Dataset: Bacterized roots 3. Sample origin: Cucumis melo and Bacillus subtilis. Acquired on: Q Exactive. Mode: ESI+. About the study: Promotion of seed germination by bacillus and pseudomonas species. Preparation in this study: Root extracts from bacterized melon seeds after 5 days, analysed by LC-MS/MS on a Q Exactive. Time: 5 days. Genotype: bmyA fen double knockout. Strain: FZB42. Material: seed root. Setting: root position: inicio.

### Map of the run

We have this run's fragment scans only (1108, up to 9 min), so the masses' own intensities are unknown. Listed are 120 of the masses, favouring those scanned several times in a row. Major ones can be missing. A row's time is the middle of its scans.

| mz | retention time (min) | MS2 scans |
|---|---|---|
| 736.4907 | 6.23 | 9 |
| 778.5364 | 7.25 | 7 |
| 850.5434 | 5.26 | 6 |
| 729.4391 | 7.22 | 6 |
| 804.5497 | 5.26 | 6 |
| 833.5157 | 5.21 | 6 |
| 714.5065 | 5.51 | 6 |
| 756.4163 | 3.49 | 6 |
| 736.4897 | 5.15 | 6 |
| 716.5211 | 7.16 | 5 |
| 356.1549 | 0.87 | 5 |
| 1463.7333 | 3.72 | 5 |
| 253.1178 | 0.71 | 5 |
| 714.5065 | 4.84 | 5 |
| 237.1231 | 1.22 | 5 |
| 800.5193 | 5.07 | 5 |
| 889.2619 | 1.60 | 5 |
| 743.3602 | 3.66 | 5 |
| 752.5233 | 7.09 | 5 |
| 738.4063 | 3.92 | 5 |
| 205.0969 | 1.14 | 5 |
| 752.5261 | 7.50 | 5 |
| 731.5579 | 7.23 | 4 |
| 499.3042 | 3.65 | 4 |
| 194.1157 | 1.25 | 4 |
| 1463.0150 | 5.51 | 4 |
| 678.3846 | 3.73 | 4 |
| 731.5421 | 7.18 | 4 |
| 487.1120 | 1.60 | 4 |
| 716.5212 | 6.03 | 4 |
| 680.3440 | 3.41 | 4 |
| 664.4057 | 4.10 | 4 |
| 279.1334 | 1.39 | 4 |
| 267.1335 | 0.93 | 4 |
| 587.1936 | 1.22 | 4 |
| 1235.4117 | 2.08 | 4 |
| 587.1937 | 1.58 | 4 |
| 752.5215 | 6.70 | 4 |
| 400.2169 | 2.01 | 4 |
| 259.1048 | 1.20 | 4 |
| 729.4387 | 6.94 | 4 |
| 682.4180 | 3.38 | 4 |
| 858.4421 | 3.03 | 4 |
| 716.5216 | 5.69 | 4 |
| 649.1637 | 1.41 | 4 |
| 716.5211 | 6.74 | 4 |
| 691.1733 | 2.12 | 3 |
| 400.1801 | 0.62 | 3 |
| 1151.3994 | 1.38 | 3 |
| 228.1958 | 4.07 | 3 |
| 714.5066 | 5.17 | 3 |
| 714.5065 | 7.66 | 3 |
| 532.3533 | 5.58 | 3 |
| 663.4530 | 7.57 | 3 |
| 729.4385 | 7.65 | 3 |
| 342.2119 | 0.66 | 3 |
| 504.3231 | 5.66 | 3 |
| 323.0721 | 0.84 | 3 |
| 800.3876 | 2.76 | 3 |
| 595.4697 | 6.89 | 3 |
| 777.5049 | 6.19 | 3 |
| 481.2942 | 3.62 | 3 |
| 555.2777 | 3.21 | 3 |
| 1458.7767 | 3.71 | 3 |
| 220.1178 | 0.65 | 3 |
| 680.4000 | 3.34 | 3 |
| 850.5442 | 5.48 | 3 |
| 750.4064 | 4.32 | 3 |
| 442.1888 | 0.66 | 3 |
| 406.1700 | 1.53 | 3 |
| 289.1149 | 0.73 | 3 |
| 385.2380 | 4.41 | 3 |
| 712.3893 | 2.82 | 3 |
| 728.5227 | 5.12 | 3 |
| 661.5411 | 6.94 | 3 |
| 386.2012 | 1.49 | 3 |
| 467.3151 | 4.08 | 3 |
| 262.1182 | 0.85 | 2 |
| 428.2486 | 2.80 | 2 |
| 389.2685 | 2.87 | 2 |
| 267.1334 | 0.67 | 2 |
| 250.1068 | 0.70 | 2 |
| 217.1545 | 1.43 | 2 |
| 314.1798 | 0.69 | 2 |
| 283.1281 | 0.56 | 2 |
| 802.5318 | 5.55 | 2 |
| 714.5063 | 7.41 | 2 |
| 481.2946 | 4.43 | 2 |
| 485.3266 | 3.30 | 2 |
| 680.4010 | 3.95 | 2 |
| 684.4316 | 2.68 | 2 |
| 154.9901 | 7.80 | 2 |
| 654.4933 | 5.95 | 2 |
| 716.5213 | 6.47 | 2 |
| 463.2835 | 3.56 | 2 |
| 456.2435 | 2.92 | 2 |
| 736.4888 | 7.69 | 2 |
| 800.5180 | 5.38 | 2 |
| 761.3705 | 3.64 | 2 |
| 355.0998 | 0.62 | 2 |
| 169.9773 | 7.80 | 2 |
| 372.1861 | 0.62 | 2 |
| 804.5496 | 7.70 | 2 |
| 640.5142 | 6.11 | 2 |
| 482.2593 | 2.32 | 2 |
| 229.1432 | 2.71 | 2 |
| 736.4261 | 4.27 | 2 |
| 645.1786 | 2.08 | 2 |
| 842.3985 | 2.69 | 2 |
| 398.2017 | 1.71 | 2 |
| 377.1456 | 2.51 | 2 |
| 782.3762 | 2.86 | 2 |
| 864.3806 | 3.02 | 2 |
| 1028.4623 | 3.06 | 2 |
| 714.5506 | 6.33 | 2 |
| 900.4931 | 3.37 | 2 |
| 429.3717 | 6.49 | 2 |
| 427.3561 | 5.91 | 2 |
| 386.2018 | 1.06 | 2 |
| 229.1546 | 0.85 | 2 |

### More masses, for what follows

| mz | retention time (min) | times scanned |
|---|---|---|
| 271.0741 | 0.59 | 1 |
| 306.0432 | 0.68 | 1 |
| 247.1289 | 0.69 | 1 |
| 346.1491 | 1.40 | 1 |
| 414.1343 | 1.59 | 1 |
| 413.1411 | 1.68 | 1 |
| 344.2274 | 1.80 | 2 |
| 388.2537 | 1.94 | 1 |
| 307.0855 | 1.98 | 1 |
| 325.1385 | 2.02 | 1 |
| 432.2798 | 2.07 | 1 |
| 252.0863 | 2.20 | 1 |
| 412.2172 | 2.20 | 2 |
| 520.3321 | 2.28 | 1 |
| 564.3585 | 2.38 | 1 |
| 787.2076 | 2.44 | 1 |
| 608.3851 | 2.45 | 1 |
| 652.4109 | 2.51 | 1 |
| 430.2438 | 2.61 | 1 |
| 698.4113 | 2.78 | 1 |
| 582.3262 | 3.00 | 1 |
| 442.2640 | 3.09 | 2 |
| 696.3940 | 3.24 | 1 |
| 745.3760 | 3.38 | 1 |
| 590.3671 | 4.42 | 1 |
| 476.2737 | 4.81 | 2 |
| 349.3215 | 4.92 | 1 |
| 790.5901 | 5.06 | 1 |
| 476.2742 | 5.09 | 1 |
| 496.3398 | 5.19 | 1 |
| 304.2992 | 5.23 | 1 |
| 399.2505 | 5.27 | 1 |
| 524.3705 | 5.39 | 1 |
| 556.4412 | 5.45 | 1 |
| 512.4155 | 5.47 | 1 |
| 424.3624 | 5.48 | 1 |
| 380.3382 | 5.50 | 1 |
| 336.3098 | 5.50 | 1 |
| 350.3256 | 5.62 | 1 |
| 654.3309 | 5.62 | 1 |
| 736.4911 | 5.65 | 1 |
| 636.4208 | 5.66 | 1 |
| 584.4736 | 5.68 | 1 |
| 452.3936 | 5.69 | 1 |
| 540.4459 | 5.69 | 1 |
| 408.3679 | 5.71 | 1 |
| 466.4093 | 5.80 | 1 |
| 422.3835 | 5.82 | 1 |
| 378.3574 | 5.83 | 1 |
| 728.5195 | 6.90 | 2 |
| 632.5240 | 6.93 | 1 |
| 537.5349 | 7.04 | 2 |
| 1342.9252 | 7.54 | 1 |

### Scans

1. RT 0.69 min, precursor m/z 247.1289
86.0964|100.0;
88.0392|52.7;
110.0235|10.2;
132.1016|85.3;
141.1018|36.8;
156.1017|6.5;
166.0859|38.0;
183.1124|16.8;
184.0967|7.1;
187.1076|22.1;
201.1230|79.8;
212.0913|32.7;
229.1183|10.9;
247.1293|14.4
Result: C10H18N2O5, seen as [M+H]+. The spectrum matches aspartylleucine, CC(C)CC(NC(=O)C(N)CC(=O)O)C(=O)O (MSI level 2). No standard was run, so an isomer is possible. Belongs to Organic acids and derivatives > Carboxylic acids and derivatives.
Peak assignments:
  m/z 86.0964 C5H12N+
  m/z 88.0392 C3H6NO2+
  m/z 110.0235 C5H4NO2+
  m/z 132.1016 C6H14NO2+
  m/z 141.1018 C7H13N2O+
  m/z 156.1017 C8H14NO2+ loss of C2H5NO3
  m/z 166.0859 C9H12NO2+
  m/z 183.1124 C9H15N2O2+ loss of CH2O2 + H2O
  m/z 184.0967 C9H14NO3+ loss of CH5NO2
  m/z 187.1076 C8H15N2O3+ loss of C2H4O2
  m/z 201.1230 C9H17N2O3+ loss of CH2O2
  m/z 212.0913 C10H14NO4+ loss of H2O + NH3
  m/z 229.1183 C10H17N2O4+ loss of H2O
  m/z 247.1293 C10H19N2O5+ (precursor)

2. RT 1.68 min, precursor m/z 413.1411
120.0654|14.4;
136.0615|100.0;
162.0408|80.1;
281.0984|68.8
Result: [M+H]+ of C15H20N6O8, probably N6-Threonylcarbamoyladenosine, CC(O)C(NC(=O)Nc1ncnc2c1ncn2C1OC(CO)C(O)C1O)C(=O)O. Class: Purine nucleosides.
Possible structures for C15H20N6O8 [M+H]+ (probability):
  N6-Threonylcarbamoyladenosine, CC(O)C(NC(=O)Nc1ncnc2c1ncn2C1OC(CO)C(O)C1O)C(=O)O 0.76
  none of these 0.24
Peak assignments:
  m/z 120.0654 C4H10NO3+
  m/z 136.0615 C5H6N5+ protonated adenine
  m/z 162.0408 C6H4N5O+
  m/z 281.0984 C10H13N6O4+

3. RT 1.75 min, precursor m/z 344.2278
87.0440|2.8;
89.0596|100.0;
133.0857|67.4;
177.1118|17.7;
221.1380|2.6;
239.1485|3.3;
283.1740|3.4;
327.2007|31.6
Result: Best structure, with high confidence: heptaethylene glycol, OCCOCCOCCOCCOCCOCCOCCO (C14H30O8, [M+NH4]+). Class: Organooxygen compounds.
Possible structures for C14H30O8 [M+NH4]+ (probability):
  heptaethylene glycol, OCCOCCOCCOCCOCCOCCOCCO 0.96
  none of these 0.04
Peak assignments:
  m/z 89.0596 C4H9O2+
  m/z 133.0857 C6H13O3+
  m/z 177.1118 C8H17O4+
  m/z 327.2007 C14H31O8+ loss of NH3

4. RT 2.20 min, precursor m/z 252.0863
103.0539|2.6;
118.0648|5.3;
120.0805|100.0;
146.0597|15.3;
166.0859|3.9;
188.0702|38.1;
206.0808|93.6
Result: [M+H]+ of C12H13NO5, probably n-carboxyacetyl-d-phenylalanine, O=C(O)CC(=O)NC(Cc1ccccc1)C(=O)O. Class: Carboxylic acids and derivatives.
Possible structures for C12H13NO5 [M+H]+ (probability):
  n-carboxyacetyl-d-phenylalanine, O=C(O)CC(=O)NC(Cc1ccccc1)C(=O)O 0.75
  none of these 0.25
Peak assignments:
  m/z 118.0648 C8H8N+
  m/z 120.0805 C8H10N+ phenylalanine immonium
  m/z 146.0597 C9H8NO+
  m/z 188.0702 C11H10NO2+ loss of CH2O2 + H2O
  m/z 206.0808 C11H12NO3+ loss of CH2O2

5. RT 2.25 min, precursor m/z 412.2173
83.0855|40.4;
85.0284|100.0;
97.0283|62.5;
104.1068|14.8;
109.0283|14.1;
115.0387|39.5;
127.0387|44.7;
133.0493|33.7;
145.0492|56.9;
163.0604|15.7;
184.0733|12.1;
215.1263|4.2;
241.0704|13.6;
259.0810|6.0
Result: [M+NH4]+ of C17H30O10; probably 3-Hexenylvicianoside, CCC=CCCOC1OC(COC2OCC(O)C(O)C2O)C(O)C(O)C1O or a near isomer. Class: Fatty Acyls.
Possible structures for C17H30O10 [M+NH4]+ (probability):
  3-Hexenylvicianoside, CCC=CCCOC1OC(COC2OCC(O)C(O)C2O)C(O)C(O)C1O 0.40
  CCC=CCCOC1OC(COC2OC(CO)C(O)C2O)C(O)C(O)C1O 0.09
  CCC=CCCOC1OC(COC2OCC(O)(CO)C2O)C(O)C(O)C1O 0.04
  none of these 0.47
Peak assignments:
  m/z 83.0855 C6H11+
  m/z 85.0284 C4H5O2+
  m/z 97.0283 C5H5O2+
  m/z 109.0283 C6H5O2+
  m/z 115.0387 C5H7O3+
  m/z 127.0387 C6H7O3+
  m/z 133.0493 C5H9O4+
  m/z 145.0492 C6H9O4+
  m/z 163.0604 C6H11O5+

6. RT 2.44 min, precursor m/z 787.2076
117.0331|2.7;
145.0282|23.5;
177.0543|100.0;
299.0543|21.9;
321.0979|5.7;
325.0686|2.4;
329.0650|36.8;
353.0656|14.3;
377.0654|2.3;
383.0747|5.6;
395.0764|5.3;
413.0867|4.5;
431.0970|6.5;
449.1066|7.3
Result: COc1cc(C=CC(=O)OCC2OC(OC3C(c4c(O)cc5oc(-c6ccc(O)c(O)c6)cc(=O)c5c4O)OC(CO)C(O)C3O)C(O)C(O)C2O)ccc1O or a close isomer (C37H38O19, [M+H]+). Class: Flavonoids.
Possible structures for C37H38O19 [M+H]+ (probability):
  COc1cc(C=CC(=O)OCC2OC(OC3C(c4c(O)cc5oc(-c6ccc(O)c(O)c6)cc(=O)c5c4O)OC(CO)C(O)C3O)C(O)C(O)C2O)ccc1O 0.19
  7-O-(6-feruoylglucosyl)isoorientin, COc1cc(C=CC(=O)OCC2OC(Oc3cc4oc(-c5ccc(O)c(O)c5)cc(=O)c4c(O)c3C3OC(CO)C(O)C(O)C3O)C(O)C(O)C2O)ccc1O 0.08
  none of these 0.73
Peak assignments:
  m/z 145.0282 C9H5O2+
  m/z 177.0543 C10H9O3+
  m/z 299.0543 C16H11O6+
  m/z 321.0979 C16H17O7+
  m/z 329.0650 C17H13O7+
  m/z 353.0656 C19H13O7+
  m/z 383.0747 C20H15O8+
  m/z 395.0764 C21H15O8+
  m/z 413.0867 C21H17O9+
  m/z 431.0970 C21H19O10+
  m/z 449.1066 C21H21O11+

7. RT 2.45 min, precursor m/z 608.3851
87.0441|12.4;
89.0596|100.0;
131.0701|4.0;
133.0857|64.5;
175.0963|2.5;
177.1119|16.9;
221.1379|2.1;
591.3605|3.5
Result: Tentative: HO-PEG13-OH (C26H54O14, [M+NH4]+), OCCOCCOCCOCCOCCOCCOCCOCCOCCOCCOCCOCCOCCO, or a close isomer.
Peak assignments:
  m/z 87.0441 C4H7O2+
  m/z 89.0596 C4H9O2+
  m/z 133.0857 C6H13O3+
  m/z 177.1119 C8H17O4+
  m/z 221.1379 C10H21O5+

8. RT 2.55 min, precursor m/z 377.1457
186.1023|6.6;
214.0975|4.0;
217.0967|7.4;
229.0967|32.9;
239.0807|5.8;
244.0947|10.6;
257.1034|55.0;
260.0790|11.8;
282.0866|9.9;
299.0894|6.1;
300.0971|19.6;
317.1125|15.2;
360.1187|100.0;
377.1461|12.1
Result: [M+H]+ of C17H20N4O6, probably Riboflavin, Cc1cc2nc3c(=O)[nH]c(=O)nc-3n(CC(O)C(O)C(O)CO)c2cc1C. Class: Pteridines and derivatives.
Possible structures for C17H20N4O6 [M+H]+ (probability):
  Riboflavin, Cc1cc2nc3c(=O)[nH]c(=O)nc-3n(CC(O)C(O)C(O)CO)c2cc1C 0.83
  none of these 0.17
Peak assignments:
  m/z 186.1023 C11H12N3+
  m/z 217.0967 C12H13N2O2+
  m/z 229.0967 C13H13N2O2+
  m/z 239.0807 C14H11N2O2+
  m/z 257.1034 C13H13N4O2+
  m/z 260.0790 C13H12N2O4+•
  m/z 282.0866 C15H12N3O3+
  m/z 300.0971 C15H14N3O4+ loss of C2H7NO2
  m/z 317.1125 C16H17N2O5+ loss of CH4N2O
  m/z 360.1187 C17H18N3O6+ loss of NH3
  m/z 377.1461 C17H21N4O6+ (precursor)

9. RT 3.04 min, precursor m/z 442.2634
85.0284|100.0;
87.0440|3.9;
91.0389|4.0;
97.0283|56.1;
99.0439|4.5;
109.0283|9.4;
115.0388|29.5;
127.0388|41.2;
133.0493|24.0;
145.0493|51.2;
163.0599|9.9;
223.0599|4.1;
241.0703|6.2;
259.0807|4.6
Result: [M+NH4]+ of 2-octoxy-6-[[(2S,3R,4S,5R)-3,4,5-trihydroxyoxan-2-yl]oxymethyl]oxane-3,4,5-triol (C19H36O10); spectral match. C1(OCC2OC(OCCCCCCCC)C(O)C(O)C2O)OCC(O)C(O)C1O No standard was run, so an isomer is possible. Class: Lipids and lipid-like molecules / Fatty Acyls.
Peak assignments:
  m/z 85.0284 C4H5O2+
  m/z 87.0440 C4H7O2+
  m/z 91.0389 C3H7O3+
  m/z 97.0283 C5H5O2+
  m/z 99.0439 C5H7O2+
  m/z 109.0283 C6H5O2+
  m/z 115.0388 C5H7O3+
  m/z 127.0388 C6H7O3+
  m/z 133.0493 C5H9O4+
  m/z 145.0493 C6H9O4+
  m/z 163.0599 C6H11O5+
  m/z 223.0599 C11H11O5+
  m/z 241.0703 C11H13O6+

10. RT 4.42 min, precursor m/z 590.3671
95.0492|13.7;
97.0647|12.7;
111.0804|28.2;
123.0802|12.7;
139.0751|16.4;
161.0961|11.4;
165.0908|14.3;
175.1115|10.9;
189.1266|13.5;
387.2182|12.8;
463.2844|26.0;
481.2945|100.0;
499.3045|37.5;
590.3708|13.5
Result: [M+NH4]+ of C33H48O8; best candidate, uncertain: CCC(=O)OC(C)(C)C=CC(=O)C(C)(O)C1C(O)CC2(C)C3CC=C4C(CC(O)C(=O)C4(C)C)C3(C)C(=O)CC12C. Class: Steroids and steroid derivatives.
Possible structures for C33H48O8 [M+NH4]+ (probability):
  CCC(=O)OC(C)(C)C=CC(=O)C(C)(O)C1C(O)CC2(C)C3CC=C4C(CC(O)C(=O)C4(C)C)C3(C)C(=O)CC12C 0.62
  none of these 0.38
Peak assignments:
  m/z 95.0492 C6H7O+
  m/z 97.0647 C6H9O+
  m/z 111.0804 C7H11O+
  m/z 123.0802 C8H11O+
  m/z 139.0751 C8H11O2+
  m/z 161.0961 C11H13O+
  m/z 165.0908 C10H13O2+
  m/z 175.1115 C12H15O+
  m/z 189.1266 C13H17O+
  m/z 463.2844 C30H39O4+
  m/z 481.2945 C30H41O5+
  m/z 499.3045 C30H43O6+ loss of C3H9NO2
  m/z 590.3708 C33H52NO8+ (precursor)

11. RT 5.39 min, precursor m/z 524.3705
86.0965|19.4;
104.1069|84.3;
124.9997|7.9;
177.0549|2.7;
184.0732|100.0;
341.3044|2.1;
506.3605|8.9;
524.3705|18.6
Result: Fragments are those of a lysophosphatidylcholine. Mass fits LPC 18:0, C26H54NO7P, as [M+H]+.
Peak assignments:
  m/z 86.0965 C5H12N+
  m/z 104.1069 C5H14NO+
  m/z 124.9997 C2H6O4P+
  m/z 184.0732 C5H15NO4P+
  m/z 506.3605 C26H53NO6P+ loss of H2O
  m/z 524.3705 C26H55NO7P+ (precursor)

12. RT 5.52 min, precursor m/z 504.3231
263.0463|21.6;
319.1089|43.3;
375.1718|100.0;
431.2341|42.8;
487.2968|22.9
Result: [M+NH4]+ of C29H43O4P; best candidate, uncertain: CC(C)(C)c1cc2c(c(C(C)(C)C)c1)OP(=O)(O)Oc1c(cc(C(C)(C)C)cc1C(C)(C)C)C2.
Possible structures for C29H43O4P [M+NH4]+ (probability):
  CC(C)(C)c1cc2c(c(C(C)(C)C)c1)OP(=O)(O)Oc1c(cc(C(C)(C)C)cc1C(C)(C)C)C2 0.63
  none of these 0.37
Peak assignments:
  m/z 263.0463 C13H12O4P+
  m/z 319.1089 C17H20O4P+
  m/z 375.1718 C21H28O4P+
  m/z 431.2341 C25H36O4P+ loss of C4H11N
  m/z 487.2968 C29H44O4P+ loss of NH3

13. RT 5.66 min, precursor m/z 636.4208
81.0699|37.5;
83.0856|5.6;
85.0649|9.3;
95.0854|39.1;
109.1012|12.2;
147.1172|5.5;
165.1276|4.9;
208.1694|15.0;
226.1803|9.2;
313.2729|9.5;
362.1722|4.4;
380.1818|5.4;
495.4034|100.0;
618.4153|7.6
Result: A weak lead: PE 27:1;O, C32H62NO9P, [M+H]+.
Peak assignments:
  m/z 81.0699 C6H9+
  m/z 83.0856 C6H11+
  m/z 85.0649 C5H9O+
  m/z 95.0854 C7H11+
  m/z 109.1012 C8H13+
  m/z 147.1172 C11H15+
  m/z 165.1276 C11H17O+
  m/z 208.1694 C13H22NO+
  m/z 226.1803 C13H24NO2+
  m/z 313.2729 C19H37O3+
  m/z 362.1722 C16H29NO6P+
  m/z 380.1818 C16H31NO7P+
  m/z 495.4034 C30H55O5+

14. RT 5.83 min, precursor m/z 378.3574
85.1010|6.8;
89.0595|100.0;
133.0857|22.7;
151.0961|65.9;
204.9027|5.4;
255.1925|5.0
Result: Tentatively 2-[2-(2-pentadecoxyethoxy)ethoxy]ethanol, CCCCCCCCCCCCCCCOCCOCCOCCO or a related isomer (C21H44O4, [M+NH4]+). Class: Organooxygen compounds.
Peak assignments:
  m/z 85.1010 C6H13+
  m/z 151.0961 C6H15O4+

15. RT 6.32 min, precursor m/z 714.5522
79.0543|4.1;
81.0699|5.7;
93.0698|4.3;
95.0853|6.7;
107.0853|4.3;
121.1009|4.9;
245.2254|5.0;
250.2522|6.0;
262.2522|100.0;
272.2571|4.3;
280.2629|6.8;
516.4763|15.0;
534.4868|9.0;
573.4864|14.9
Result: A weak lead: HexCer 34:2;O3, C40H75NO9, [M+H]+.
Peak assignments:
  m/z 79.0543 C6H7+
  m/z 81.0699 C6H9+
  m/z 93.0698 C7H9+
  m/z 95.0853 C7H11+
  m/z 107.0853 C8H11+
  m/z 121.1009 C9H13+
  m/z 245.2254 C18H29+
  m/z 250.2522 C17H32N+
  m/z 262.2522 C18H32N+
  m/z 272.2571 C16H34NO2+
  m/z 280.2629 C18H34NO+
  m/z 516.4763 C34H62NO2+
  m/z 534.4868 C34H64NO3+
  m/z 573.4864 C37H65O4+

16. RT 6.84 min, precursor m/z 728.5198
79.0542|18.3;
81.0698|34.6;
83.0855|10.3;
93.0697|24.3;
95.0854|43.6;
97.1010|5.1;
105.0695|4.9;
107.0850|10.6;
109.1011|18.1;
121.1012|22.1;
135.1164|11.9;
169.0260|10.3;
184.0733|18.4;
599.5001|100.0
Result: [M+NH4]+ of C40H71O8P; probably CCCCCC=CCC=CCCCCCCCC(=O)OCC(COP(=O)(O)OC)OC(=O)CCCCCCCC=CCC=CCCCCC or a near isomer.
Peak assignments:
  m/z 79.0542 C6H7+
  m/z 81.0698 C6H9+
  m/z 83.0855 C6H11+
  m/z 93.0697 C7H9+
  m/z 95.0854 C7H11+
  m/z 97.1010 C7H13+
  m/z 105.0695 C8H9+
  m/z 107.0850 C8H11+
  m/z 109.1011 C8H13+
  m/z 121.1012 C9H13+
  m/z 135.1164 C10H15+
  m/z 169.0260 C4H10O5P+
  m/z 184.0733 C5H15NO4P+
  m/z 599.5001 C39H67O4+

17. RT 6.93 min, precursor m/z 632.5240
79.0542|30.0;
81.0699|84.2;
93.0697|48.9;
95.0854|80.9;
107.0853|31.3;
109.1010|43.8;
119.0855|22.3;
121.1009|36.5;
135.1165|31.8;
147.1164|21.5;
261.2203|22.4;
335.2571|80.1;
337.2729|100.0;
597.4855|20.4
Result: Lipid: DG 18:2_18:3 (C39H66O5, [M+NH4]+).
Peak assignments:
  m/z 79.0542 C6H7+
  m/z 81.0699 C6H9+
  m/z 93.0697 C7H9+
  m/z 95.0854 C7H11+
  m/z 107.0853 C8H11+
  m/z 109.1010 C8H13+
  m/z 119.0855 C9H11+
  m/z 121.1009 C9H13+
  m/z 135.1165 C10H15+
  m/z 147.1164 C11H15+
  m/z 261.2203 C18H29O+
  m/z 335.2571 C21H35O3+
  m/z 337.2729 C21H37O3+
  m/z 597.4855 C39H65O4+ loss of H2O + NH3

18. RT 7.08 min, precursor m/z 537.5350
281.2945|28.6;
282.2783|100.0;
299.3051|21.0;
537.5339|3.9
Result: [M+H]+ of C34H68N2O2; probably N-[2-(hexadecanoylamino)ethyl]hexadecanamide, CCCCCCCCCCCCCCCC(=O)NCCNC(=O)CCCCCCCCCCCCCCC or a near isomer. Class: Fatty Acyls.
Peak assignments:
  m/z 281.2945 C18H37N2+
  m/z 282.2783 C18H36NO+
  m/z 299.3051 C18H39N2O+
  m/z 537.5339 C34H69N2O2+ (precursor)

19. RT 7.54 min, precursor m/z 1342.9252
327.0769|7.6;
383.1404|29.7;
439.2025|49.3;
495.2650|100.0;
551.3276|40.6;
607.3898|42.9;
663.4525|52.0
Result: [2M+NH4]+ of C42H63O4P; best candidate, uncertain: Tris(2,4-di-tert-butylphenyl)phosphate, CC(C)(C)c1ccc(OP(=O)(Oc2ccc(C(C)(C)C)cc2C(C)(C)C)Oc2ccc(C(C)(C)C)cc2C(C)(C)C)c(C(C)(C)C)c1. This ion alone may not settle the call.
Peak assignments:
  m/z 383.1404 C22H24O4P+

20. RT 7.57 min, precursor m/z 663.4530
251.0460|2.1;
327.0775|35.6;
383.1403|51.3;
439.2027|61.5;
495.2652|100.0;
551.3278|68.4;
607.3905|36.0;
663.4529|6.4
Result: Elutes with scan 19, and the two masses fit one molecule, C42H63O4P, as [2M+NH4]+ there and [M+H]+ here. C42H63O4P, seen as [M+H]+. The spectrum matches Tris(2,4-di-tert-butylphenyl)phosphate, CC(C)(C)c1ccc(OP(=O)(Oc2ccc(C(C)(C)C)cc2C(C)(C)C)Oc2ccc(C(C)(C)C)cc2C(C)(C)C)c(C(C)(C)C)c1 (MSI level 2). (Organic acids and derivatives / Organic phosphoric acids and derivatives).
Peak assignments:
  m/z 383.1403 C22H24O4P+
  m/z 439.2027 C26H32O4P+
  m/z 495.2652 C30H40O4P+
  m/z 551.3278 C34H48O4P+
  m/z 607.3905 C38H56O4P+ loss of C4H8
  m/z 663.4529 C42H64O4P+ (precursor)

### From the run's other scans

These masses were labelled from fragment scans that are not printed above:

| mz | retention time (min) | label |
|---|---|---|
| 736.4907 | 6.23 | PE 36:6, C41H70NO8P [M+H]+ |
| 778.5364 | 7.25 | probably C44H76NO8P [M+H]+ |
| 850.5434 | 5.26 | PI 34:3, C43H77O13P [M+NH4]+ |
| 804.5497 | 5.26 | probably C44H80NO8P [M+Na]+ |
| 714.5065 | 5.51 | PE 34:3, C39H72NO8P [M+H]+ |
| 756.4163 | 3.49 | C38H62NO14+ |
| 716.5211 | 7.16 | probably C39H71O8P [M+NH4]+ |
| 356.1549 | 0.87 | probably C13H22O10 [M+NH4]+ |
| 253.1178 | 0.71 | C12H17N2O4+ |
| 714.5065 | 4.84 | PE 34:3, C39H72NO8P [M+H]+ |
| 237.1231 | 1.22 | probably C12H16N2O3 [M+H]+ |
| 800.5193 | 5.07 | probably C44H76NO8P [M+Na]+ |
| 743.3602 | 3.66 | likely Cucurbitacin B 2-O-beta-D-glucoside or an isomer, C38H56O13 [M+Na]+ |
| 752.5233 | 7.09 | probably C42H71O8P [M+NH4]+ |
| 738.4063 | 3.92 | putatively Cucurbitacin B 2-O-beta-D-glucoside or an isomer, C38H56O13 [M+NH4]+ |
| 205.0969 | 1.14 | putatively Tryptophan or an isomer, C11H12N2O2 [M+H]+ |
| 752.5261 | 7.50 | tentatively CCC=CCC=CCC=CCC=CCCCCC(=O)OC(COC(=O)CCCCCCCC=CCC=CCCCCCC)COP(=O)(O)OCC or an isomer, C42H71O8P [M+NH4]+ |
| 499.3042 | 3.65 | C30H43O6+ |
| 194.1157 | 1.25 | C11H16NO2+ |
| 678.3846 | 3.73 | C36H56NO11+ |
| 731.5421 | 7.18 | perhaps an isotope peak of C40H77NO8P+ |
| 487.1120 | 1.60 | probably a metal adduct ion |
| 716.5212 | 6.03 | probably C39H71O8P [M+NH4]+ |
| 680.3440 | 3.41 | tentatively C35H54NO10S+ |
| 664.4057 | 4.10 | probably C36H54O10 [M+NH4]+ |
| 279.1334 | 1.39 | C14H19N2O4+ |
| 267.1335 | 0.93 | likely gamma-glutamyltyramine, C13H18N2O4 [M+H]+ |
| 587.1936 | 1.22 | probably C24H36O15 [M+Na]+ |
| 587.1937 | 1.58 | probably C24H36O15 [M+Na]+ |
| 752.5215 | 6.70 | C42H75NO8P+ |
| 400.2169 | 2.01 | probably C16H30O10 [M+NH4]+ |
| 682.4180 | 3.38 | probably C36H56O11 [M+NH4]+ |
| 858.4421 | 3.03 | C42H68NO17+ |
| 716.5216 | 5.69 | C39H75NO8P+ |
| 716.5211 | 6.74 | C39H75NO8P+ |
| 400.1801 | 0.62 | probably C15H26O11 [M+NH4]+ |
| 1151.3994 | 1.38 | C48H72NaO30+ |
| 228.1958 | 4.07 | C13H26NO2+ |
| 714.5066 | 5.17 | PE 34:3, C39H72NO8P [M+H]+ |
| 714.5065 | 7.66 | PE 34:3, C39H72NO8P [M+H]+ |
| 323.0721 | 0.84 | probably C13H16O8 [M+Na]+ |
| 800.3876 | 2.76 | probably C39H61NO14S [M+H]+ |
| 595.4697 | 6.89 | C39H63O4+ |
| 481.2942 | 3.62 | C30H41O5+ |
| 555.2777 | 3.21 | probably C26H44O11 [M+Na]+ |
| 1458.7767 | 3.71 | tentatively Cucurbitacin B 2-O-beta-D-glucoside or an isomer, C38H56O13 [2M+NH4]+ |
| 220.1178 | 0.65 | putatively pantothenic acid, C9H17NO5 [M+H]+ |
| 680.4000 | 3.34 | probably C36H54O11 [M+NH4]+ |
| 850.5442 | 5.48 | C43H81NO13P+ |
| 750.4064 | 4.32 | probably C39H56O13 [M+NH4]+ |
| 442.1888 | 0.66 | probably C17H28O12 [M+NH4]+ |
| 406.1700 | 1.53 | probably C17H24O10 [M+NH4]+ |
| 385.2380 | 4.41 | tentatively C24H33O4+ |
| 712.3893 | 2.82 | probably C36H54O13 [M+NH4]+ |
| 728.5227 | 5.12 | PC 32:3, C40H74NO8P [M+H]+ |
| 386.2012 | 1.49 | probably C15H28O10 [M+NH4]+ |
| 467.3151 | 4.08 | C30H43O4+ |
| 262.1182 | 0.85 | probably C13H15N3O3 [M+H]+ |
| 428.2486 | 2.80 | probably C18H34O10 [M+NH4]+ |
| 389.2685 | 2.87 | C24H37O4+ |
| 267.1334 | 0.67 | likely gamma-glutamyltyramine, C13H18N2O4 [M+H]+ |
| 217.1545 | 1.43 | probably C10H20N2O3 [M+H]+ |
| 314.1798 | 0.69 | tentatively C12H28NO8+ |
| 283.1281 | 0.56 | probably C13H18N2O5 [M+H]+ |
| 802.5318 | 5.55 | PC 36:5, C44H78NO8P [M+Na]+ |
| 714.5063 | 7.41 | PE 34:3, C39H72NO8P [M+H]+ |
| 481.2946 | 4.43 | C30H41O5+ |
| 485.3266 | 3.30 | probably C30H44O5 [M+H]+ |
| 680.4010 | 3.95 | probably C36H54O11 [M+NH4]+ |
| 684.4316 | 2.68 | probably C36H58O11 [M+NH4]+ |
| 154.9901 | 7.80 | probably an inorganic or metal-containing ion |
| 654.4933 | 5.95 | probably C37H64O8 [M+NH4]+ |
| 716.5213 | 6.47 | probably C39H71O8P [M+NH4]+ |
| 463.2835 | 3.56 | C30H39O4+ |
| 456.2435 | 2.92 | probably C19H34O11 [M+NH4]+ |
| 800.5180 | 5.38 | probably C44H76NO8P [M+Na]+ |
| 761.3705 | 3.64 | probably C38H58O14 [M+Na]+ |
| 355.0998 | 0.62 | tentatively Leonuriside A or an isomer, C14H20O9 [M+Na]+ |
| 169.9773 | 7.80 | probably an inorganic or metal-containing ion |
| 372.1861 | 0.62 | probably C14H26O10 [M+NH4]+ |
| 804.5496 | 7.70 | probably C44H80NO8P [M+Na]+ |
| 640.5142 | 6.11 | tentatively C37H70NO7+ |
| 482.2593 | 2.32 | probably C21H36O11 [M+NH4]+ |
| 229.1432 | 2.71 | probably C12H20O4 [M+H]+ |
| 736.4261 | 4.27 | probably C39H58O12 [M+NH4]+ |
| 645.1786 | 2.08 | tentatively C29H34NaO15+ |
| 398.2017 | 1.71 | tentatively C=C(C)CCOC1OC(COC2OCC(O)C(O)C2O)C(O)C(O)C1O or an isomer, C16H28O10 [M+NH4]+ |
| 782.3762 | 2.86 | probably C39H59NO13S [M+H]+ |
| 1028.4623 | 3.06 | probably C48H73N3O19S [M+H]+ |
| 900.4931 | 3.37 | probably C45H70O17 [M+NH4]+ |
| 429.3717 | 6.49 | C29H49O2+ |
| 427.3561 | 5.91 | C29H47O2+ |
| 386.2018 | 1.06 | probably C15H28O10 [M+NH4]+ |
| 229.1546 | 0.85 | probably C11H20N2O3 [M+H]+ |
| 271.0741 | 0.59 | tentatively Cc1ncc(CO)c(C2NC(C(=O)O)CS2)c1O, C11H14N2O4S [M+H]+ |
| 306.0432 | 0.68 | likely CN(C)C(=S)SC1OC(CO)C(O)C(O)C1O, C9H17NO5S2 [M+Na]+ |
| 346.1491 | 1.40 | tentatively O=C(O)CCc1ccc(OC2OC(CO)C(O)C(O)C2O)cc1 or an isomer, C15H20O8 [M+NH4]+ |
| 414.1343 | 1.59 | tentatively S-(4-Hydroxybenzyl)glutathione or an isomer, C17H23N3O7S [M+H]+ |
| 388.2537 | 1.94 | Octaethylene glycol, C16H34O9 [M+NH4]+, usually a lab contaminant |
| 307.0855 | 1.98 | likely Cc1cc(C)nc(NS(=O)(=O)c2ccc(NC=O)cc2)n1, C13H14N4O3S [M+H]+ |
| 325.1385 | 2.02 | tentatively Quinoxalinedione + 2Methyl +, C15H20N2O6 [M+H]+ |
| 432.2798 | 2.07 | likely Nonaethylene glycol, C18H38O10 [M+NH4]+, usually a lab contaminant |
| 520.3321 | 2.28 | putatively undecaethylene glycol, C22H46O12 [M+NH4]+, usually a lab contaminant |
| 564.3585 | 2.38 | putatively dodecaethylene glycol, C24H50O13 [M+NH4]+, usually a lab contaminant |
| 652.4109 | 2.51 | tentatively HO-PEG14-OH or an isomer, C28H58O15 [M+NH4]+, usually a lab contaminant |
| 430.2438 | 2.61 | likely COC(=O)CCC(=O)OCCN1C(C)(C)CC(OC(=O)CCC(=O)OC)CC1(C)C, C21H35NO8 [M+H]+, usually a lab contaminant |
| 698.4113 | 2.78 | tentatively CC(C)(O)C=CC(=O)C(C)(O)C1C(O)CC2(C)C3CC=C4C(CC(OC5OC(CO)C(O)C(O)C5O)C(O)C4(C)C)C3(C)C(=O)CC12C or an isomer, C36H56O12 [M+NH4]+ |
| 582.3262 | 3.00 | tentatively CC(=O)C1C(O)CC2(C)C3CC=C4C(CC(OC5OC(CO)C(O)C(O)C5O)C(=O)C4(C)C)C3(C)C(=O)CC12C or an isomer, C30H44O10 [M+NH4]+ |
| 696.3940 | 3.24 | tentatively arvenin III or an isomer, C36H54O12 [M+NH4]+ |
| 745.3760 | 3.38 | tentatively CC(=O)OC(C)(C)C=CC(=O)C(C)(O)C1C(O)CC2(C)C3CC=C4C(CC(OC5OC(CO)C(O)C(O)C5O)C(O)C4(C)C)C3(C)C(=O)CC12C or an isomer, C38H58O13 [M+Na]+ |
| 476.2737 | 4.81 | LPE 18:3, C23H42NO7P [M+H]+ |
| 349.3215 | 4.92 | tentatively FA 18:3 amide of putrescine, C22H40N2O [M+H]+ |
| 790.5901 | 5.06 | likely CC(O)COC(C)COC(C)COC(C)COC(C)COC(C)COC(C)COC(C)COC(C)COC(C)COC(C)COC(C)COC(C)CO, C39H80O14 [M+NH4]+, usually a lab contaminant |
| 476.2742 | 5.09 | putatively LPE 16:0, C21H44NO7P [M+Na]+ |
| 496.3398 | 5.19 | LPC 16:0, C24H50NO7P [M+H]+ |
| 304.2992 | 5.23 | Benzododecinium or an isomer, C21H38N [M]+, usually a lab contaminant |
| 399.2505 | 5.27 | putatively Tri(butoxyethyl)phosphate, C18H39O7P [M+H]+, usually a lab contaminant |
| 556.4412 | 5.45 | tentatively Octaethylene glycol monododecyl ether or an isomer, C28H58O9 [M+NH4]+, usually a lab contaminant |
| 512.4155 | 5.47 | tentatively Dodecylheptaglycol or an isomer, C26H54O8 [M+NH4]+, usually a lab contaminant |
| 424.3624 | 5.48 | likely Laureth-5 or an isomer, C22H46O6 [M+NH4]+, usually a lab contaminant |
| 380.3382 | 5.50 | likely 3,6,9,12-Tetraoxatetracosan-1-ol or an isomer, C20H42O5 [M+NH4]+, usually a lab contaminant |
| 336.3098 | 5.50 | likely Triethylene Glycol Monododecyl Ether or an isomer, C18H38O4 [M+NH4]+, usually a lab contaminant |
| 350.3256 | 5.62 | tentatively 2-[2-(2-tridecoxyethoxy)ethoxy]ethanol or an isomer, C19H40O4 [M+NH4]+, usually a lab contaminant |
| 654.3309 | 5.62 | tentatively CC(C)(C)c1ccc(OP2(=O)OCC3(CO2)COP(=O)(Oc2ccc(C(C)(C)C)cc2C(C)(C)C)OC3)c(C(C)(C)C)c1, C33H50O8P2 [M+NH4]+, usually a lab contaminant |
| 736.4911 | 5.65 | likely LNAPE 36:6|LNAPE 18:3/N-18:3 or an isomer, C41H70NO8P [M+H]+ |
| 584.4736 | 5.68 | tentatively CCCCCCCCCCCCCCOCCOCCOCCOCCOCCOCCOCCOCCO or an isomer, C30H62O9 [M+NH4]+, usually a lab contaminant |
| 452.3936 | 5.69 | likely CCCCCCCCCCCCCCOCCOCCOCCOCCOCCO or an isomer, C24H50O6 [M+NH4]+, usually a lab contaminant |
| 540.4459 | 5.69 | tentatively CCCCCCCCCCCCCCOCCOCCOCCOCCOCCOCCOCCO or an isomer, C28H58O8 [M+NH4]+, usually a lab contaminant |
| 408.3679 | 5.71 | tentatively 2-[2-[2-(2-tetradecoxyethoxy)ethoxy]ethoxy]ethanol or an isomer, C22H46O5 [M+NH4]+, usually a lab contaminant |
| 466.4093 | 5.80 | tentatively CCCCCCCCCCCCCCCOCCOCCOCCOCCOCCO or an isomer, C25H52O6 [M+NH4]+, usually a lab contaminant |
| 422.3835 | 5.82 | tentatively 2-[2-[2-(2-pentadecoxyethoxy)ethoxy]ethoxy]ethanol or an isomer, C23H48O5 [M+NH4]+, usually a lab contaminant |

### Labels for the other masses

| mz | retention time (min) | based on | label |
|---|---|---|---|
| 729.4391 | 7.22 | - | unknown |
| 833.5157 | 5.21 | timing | probably [M+H]+ of the molecule that gives 850.5434 (PI 34:3) |
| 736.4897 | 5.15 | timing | probably [M+Na]+ of the molecule that gives 714.5066 (PE 34:3) |
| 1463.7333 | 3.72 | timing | probably [2M+Na]+ of the molecule that gives 743.3602 (likely Cucurbitacin B 2-O-beta-D-glucoside or an isomer) |
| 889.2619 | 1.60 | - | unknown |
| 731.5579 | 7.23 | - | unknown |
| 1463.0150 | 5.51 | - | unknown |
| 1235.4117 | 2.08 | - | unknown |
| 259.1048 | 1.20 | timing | probably [M+Na]+ of the molecule that gives 237.1231 (C12H16N2O3) |
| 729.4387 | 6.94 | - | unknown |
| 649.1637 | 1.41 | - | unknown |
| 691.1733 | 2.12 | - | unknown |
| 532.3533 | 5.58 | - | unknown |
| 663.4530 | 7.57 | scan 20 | putatively Tris(2,4-di-tert-butylphenyl)phosphate, C42H63O4P [M+H]+, usually a lab contaminant |
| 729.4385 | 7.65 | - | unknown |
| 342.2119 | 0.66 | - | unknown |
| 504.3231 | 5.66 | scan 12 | tentatively CC(C)(C)c1cc2c(c(C(C)(C)C)c1)OP(=O)(O)Oc1c(cc(C(C)(C)C)cc1C(C)(C)C)C2, C29H43O4P [M+NH4]+, usually a lab contaminant |
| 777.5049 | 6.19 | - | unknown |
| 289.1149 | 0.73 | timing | probably [M+Na]+ of the molecule that gives 267.1334 (likely gamma-glutamyltyramine) |
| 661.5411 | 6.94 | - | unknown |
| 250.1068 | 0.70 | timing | probably [M+H-NH3]+ of the molecule that gives 267.1334 (likely gamma-glutamyltyramine) |
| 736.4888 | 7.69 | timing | probably [M+Na]+ of the molecule that gives 714.5065 (PE 34:3) |
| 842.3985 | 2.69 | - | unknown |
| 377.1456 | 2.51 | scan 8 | likely Riboflavin, C17H20N4O6 [M+H]+ |
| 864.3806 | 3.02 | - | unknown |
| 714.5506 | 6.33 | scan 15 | tentatively HexCer 34:2;O3, C40H75NO9 [M+H]+ |
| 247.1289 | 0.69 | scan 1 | putatively aspartylleucine or an isomer, C10H18N2O5 [M+H]+ |
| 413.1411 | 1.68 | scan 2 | likely N6-Threonylcarbamoyladenosine, C15H20N6O8 [M+H]+ |
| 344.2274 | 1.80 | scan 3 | heptaethylene glycol, C14H30O8 [M+NH4]+, usually a lab contaminant |
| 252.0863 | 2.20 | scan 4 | likely n-carboxyacetyl-d-phenylalanine, C12H13NO5 [M+H]+ |
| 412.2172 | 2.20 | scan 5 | likely 3-Hexenylvicianoside or an isomer, C17H30O10 [M+NH4]+ |
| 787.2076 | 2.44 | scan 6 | COc1cc(C=CC(=O)OCC2OC(OC3C(c4c(O)cc5oc(-c6ccc(O)c(O)c6)cc(=O)c5c4O)OC(CO)C(O)C3O)C(O)C(O)C2O)ccc1O or an isomer, C37H38O19 [M+H]+ |
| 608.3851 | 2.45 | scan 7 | tentatively HO-PEG13-OH or an isomer, C26H54O14 [M+NH4]+, usually a lab contaminant |
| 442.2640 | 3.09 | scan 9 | putatively 2-octoxy-6-[[(2S,3R,4S,5R)-3,4,5-trihydroxyoxan-2-yl]oxymethyl]oxane-3,4,5-triol or an isomer, C19H36O10 [M+NH4]+ |
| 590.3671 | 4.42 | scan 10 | tentatively CCC(=O)OC(C)(C)C=CC(=O)C(C)(O)C1C(O)CC2(C)C3CC=C4C(CC(O)C(=O)C4(C)C)C3(C)C(=O)CC12C, C33H48O8 [M+NH4]+ |
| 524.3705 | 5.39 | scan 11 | LPC 18:0, C26H54NO7P [M+H]+ |
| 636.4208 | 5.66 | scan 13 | tentatively PE 27:1;O, C32H62NO9P [M+H]+ |
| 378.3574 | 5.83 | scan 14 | tentatively 2-[2-(2-pentadecoxyethoxy)ethoxy]ethanol or an isomer, C21H44O4 [M+NH4]+, usually a lab contaminant |
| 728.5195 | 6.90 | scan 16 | likely CCCCCC=CCC=CCCCCCCCC(=O)OCC(COP(=O)(O)OC)OC(=O)CCCCCCCC=CCC=CCCCCC or an isomer, C40H71O8P [M+NH4]+ |
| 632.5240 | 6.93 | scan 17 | DG 18:2_18:3, C39H66O5 [M+NH4]+ |
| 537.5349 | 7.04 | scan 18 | likely N-[2-(hexadecanoylamino)ethyl]hexadecanamide or an isomer, C34H68N2O2 [M+H]+, usually a lab contaminant |
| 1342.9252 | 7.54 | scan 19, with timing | probably [2M+NH4]+ of the molecule that gives 663.4530 (putatively Tris(2,4-di-tert-butylphenyl)phosphate), usually a lab contaminant |

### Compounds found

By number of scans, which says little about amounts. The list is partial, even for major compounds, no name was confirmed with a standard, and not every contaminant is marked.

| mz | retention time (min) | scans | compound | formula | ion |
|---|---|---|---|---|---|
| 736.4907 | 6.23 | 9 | PE 36:6 | C41H70NO8P | [M+H]+ |
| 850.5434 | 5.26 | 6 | PI 34:3 | C43H77O13P | [M+NH4]+ |
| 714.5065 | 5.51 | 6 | PE 34:3 | C39H72NO8P | [M+H]+ |
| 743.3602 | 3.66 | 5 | likely Cucurbitacin B 2-O-beta-D-glucoside or an isomer | C38H56O13 | [M+Na]+ |
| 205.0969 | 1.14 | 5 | putatively Tryptophan or an isomer | C11H12N2O2 | [M+H]+ |
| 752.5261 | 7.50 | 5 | tentatively CCC=CCC=CCC=CCC=CCCCCC(=O)OC(COC(=O)CCCCCCCC=CCC=CCCCCCC)COP(=O)(O)OCC or an isomer | C42H71O8P | [M+NH4]+ |
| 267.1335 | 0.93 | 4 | likely gamma-glutamyltyramine | C13H18N2O4 | [M+H]+ |
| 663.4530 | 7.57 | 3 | putatively Tris(2,4-di-tert-butylphenyl)phosphate, usually a lab contaminant | C42H63O4P | [M+H]+ |
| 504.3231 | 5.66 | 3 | tentatively CC(C)(C)c1cc2c(c(C(C)(C)C)c1)OP(=O)(O)Oc1c(cc(C(C)(C)C)cc1C(C)(C)C)C2, usually a lab contaminant | C29H43O4P | [M+NH4]+ |
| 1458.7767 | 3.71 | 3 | tentatively Cucurbitacin B 2-O-beta-D-glucoside or an isomer | C38H56O13 | [2M+NH4]+ |
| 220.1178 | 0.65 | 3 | putatively pantothenic acid | C9H17NO5 | [M+H]+ |
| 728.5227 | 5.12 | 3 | PC 32:3 | C40H74NO8P | [M+H]+ |
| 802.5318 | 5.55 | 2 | PC 36:5 | C44H78NO8P | [M+Na]+ |
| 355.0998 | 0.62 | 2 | tentatively Leonuriside A or an isomer | C14H20O9 | [M+Na]+ |
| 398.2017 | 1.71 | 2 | tentatively C=C(C)CCOC1OC(COC2OCC(O)C(O)C2O)C(O)C(O)C1O or an isomer | C16H28O10 | [M+NH4]+ |
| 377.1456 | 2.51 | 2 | likely Riboflavin | C17H20N4O6 | [M+H]+ |
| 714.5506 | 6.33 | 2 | tentatively HexCer 34:2;O3 | C40H75NO9 | [M+H]+ |
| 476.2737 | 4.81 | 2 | LPE 18:3 | C23H42NO7P | [M+H]+ |
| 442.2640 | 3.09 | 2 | putatively 2-octoxy-6-[[(2S,3R,4S,5R)-3,4,5-trihydroxyoxan-2-yl]oxymethyl]oxane-3,4,5-triol or an isomer | C19H36O10 | [M+NH4]+ |
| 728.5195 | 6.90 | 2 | likely CCCCCC=CCC=CCCCCCCCC(=O)OCC(COP(=O)(O)OC)OC(=O)CCCCCCCC=CCC=CCCCCC or an isomer | C40H71O8P | [M+NH4]+ |
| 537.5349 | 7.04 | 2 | likely N-[2-(hexadecanoylamino)ethyl]hexadecanamide or an isomer, usually a lab contaminant | C34H68N2O2 | [M+H]+ |
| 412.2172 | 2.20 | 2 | likely 3-Hexenylvicianoside or an isomer | C17H30O10 | [M+NH4]+ |
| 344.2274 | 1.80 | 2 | heptaethylene glycol, usually a lab contaminant | C14H30O8 | [M+NH4]+ |
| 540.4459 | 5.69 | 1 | tentatively CCCCCCCCCCCCCCOCCOCCOCCOCCOCCOCCOCCO or an isomer, usually a lab contaminant | C28H58O8 | [M+NH4]+ |
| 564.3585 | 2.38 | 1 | putatively dodecaethylene glycol, usually a lab contaminant | C24H50O13 | [M+NH4]+ |
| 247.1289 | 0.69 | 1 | putatively aspartylleucine or an isomer | C10H18N2O5 | [M+H]+ |
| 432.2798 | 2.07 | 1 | likely Nonaethylene glycol, usually a lab contaminant | C18H38O10 | [M+NH4]+ |
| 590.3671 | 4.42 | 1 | tentatively CCC(=O)OC(C)(C)C=CC(=O)C(C)(O)C1C(O)CC2(C)C3CC=C4C(CC(O)C(=O)C4(C)C)C3(C)C(=O)CC12C | C33H48O8 | [M+NH4]+ |
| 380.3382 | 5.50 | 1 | likely 3,6,9,12-Tetraoxatetracosan-1-ol or an isomer, usually a lab contaminant | C20H42O5 | [M+NH4]+ |
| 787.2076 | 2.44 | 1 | COc1cc(C=CC(=O)OCC2OC(OC3C(c4c(O)cc5oc(-c6ccc(O)c(O)c6)cc(=O)c5c4O)OC(CO)C(O)C3O)C(O)C(O)C2O)ccc1O or an isomer | C37H38O19 | [M+H]+ |
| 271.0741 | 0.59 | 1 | tentatively Cc1ncc(CO)c(C2NC(C(=O)O)CS2)c1O | C11H14N2O4S | [M+H]+ |
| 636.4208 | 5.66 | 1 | tentatively PE 27:1;O | C32H62NO9P | [M+H]+ |
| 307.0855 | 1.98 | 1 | likely Cc1cc(C)nc(NS(=O)(=O)c2ccc(NC=O)cc2)n1 | C13H14N4O3S | [M+H]+ |
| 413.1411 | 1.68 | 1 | likely N6-Threonylcarbamoyladenosine | C15H20N6O8 | [M+H]+ |
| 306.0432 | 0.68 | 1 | likely CN(C)C(=S)SC1OC(CO)C(O)C(O)C1O | C9H17NO5S2 | [M+Na]+ |
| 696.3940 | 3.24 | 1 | tentatively arvenin III or an isomer | C36H54O12 | [M+NH4]+ |
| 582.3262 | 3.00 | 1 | tentatively CC(=O)C1C(O)CC2(C)C3CC=C4C(CC(OC5OC(CO)C(O)C(O)C5O)C(=O)C4(C)C)C3(C)C(=O)CC12C or an isomer | C30H44O10 | [M+NH4]+ |
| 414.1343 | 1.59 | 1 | tentatively S-(4-Hydroxybenzyl)glutathione or an isomer | C17H23N3O7S | [M+H]+ |
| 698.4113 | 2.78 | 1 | tentatively CC(C)(O)C=CC(=O)C(C)(O)C1C(O)CC2(C)C3CC=C4C(CC(OC5OC(CO)C(O)C(O)C5O)C(O)C4(C)C)C3(C)C(=O)CC12C or an isomer | C36H56O12 | [M+NH4]+ |
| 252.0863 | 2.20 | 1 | likely n-carboxyacetyl-d-phenylalanine | C12H13NO5 | [M+H]+ |
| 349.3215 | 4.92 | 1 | tentatively FA 18:3 amide of putrescine | C22H40N2O | [M+H]+ |
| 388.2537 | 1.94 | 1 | Octaethylene glycol, usually a lab contaminant | C16H34O9 | [M+NH4]+ |
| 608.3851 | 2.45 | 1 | tentatively HO-PEG13-OH or an isomer, usually a lab contaminant | C26H54O14 | [M+NH4]+ |
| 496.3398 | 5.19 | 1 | LPC 16:0 | C24H50NO7P | [M+H]+ |
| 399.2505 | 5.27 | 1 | putatively Tri(butoxyethyl)phosphate, usually a lab contaminant | C18H39O7P | [M+H]+ |
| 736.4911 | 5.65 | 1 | likely LNAPE 36:6|LNAPE 18:3/N-18:3 or an isomer | C41H70NO8P | [M+H]+ |
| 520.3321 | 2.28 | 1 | putatively undecaethylene glycol, usually a lab contaminant | C22H46O12 | [M+NH4]+ |
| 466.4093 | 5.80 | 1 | tentatively CCCCCCCCCCCCCCCOCCOCCOCCOCCOCCO or an isomer, usually a lab contaminant | C25H52O6 | [M+NH4]+ |
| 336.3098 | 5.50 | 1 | likely Triethylene Glycol Monododecyl Ether or an isomer, usually a lab contaminant | C18H38O4 | [M+NH4]+ |
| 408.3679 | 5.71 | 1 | tentatively 2-[2-[2-(2-tetradecoxyethoxy)ethoxy]ethoxy]ethanol or an isomer, usually a lab contaminant | C22H46O5 | [M+NH4]+ |
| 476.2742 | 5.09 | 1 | putatively LPE 16:0 | C21H44NO7P | [M+Na]+ |
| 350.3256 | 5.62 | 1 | tentatively 2-[2-(2-tridecoxyethoxy)ethoxy]ethanol or an isomer, usually a lab contaminant | C19H40O4 | [M+NH4]+ |
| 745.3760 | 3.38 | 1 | tentatively CC(=O)OC(C)(C)C=CC(=O)C(C)(O)C1C(O)CC2(C)C3CC=C4C(CC(OC5OC(CO)C(O)C(O)C5O)C(O)C4(C)C)C3(C)C(=O)CC12C or an isomer | C38H58O13 | [M+Na]+ |
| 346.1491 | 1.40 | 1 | tentatively O=C(O)CCc1ccc(OC2OC(CO)C(O)C(O)C2O)cc1 or an isomer | C15H20O8 | [M+NH4]+ |
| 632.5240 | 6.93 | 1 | DG 18:2_18:3 | C39H66O5 | [M+NH4]+ |
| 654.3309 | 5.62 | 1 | tentatively CC(C)(C)c1ccc(OP2(=O)OCC3(CO2)COP(=O)(Oc2ccc(C(C)(C)C)cc2C(C)(C)C)OC3)c(C(C)(C)C)c1, usually a lab contaminant | C33H50O8P2 | [M+NH4]+ |
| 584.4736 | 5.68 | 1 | tentatively CCCCCCCCCCCCCCOCCOCCOCCOCCOCCOCCOCCOCCO or an isomer, usually a lab contaminant | C30H62O9 | [M+NH4]+ |
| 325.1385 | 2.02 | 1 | tentatively Quinoxalinedione + 2Methyl + | C15H20N2O6 | [M+H]+ |
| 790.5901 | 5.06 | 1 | likely CC(O)COC(C)COC(C)COC(C)COC(C)COC(C)COC(C)COC(C)COC(C)COC(C)COC(C)COC(C)COC(C)CO, usually a lab contaminant | C39H80O14 | [M+NH4]+ |
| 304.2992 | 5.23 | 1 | Benzododecinium or an isomer, usually a lab contaminant | C21H38N | [M]+ |
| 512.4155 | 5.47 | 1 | tentatively Dodecylheptaglycol or an isomer, usually a lab contaminant | C26H54O8 | [M+NH4]+ |
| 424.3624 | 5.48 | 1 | likely Laureth-5 or an isomer, usually a lab contaminant | C22H46O6 | [M+NH4]+ |
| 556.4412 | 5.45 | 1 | tentatively Octaethylene glycol monododecyl ether or an isomer, usually a lab contaminant | C28H58O9 | [M+NH4]+ |
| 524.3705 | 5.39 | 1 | LPC 18:0 | C26H54NO7P | [M+H]+ |
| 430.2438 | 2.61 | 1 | likely COC(=O)CCC(=O)OCCN1C(C)(C)CC(OC(=O)CCC(=O)OC)CC1(C)C, usually a lab contaminant | C21H35NO8 | [M+H]+ |
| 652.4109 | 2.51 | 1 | tentatively HO-PEG14-OH or an isomer, usually a lab contaminant | C28H58O15 | [M+NH4]+ |
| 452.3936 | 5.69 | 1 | likely CCCCCCCCCCCCCCOCCOCCOCCOCCOCCO or an isomer, usually a lab contaminant | C24H50O6 | [M+NH4]+ |
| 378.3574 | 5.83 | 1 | tentatively 2-[2-(2-pentadecoxyethoxy)ethoxy]ethanol or an isomer, usually a lab contaminant | C21H44O4 | [M+NH4]+ |
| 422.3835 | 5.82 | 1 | tentatively 2-[2-[2-(2-pentadecoxyethoxy)ethoxy]ethoxy]ethanol or an isomer, usually a lab contaminant | C23H48O5 | [M+NH4]+ |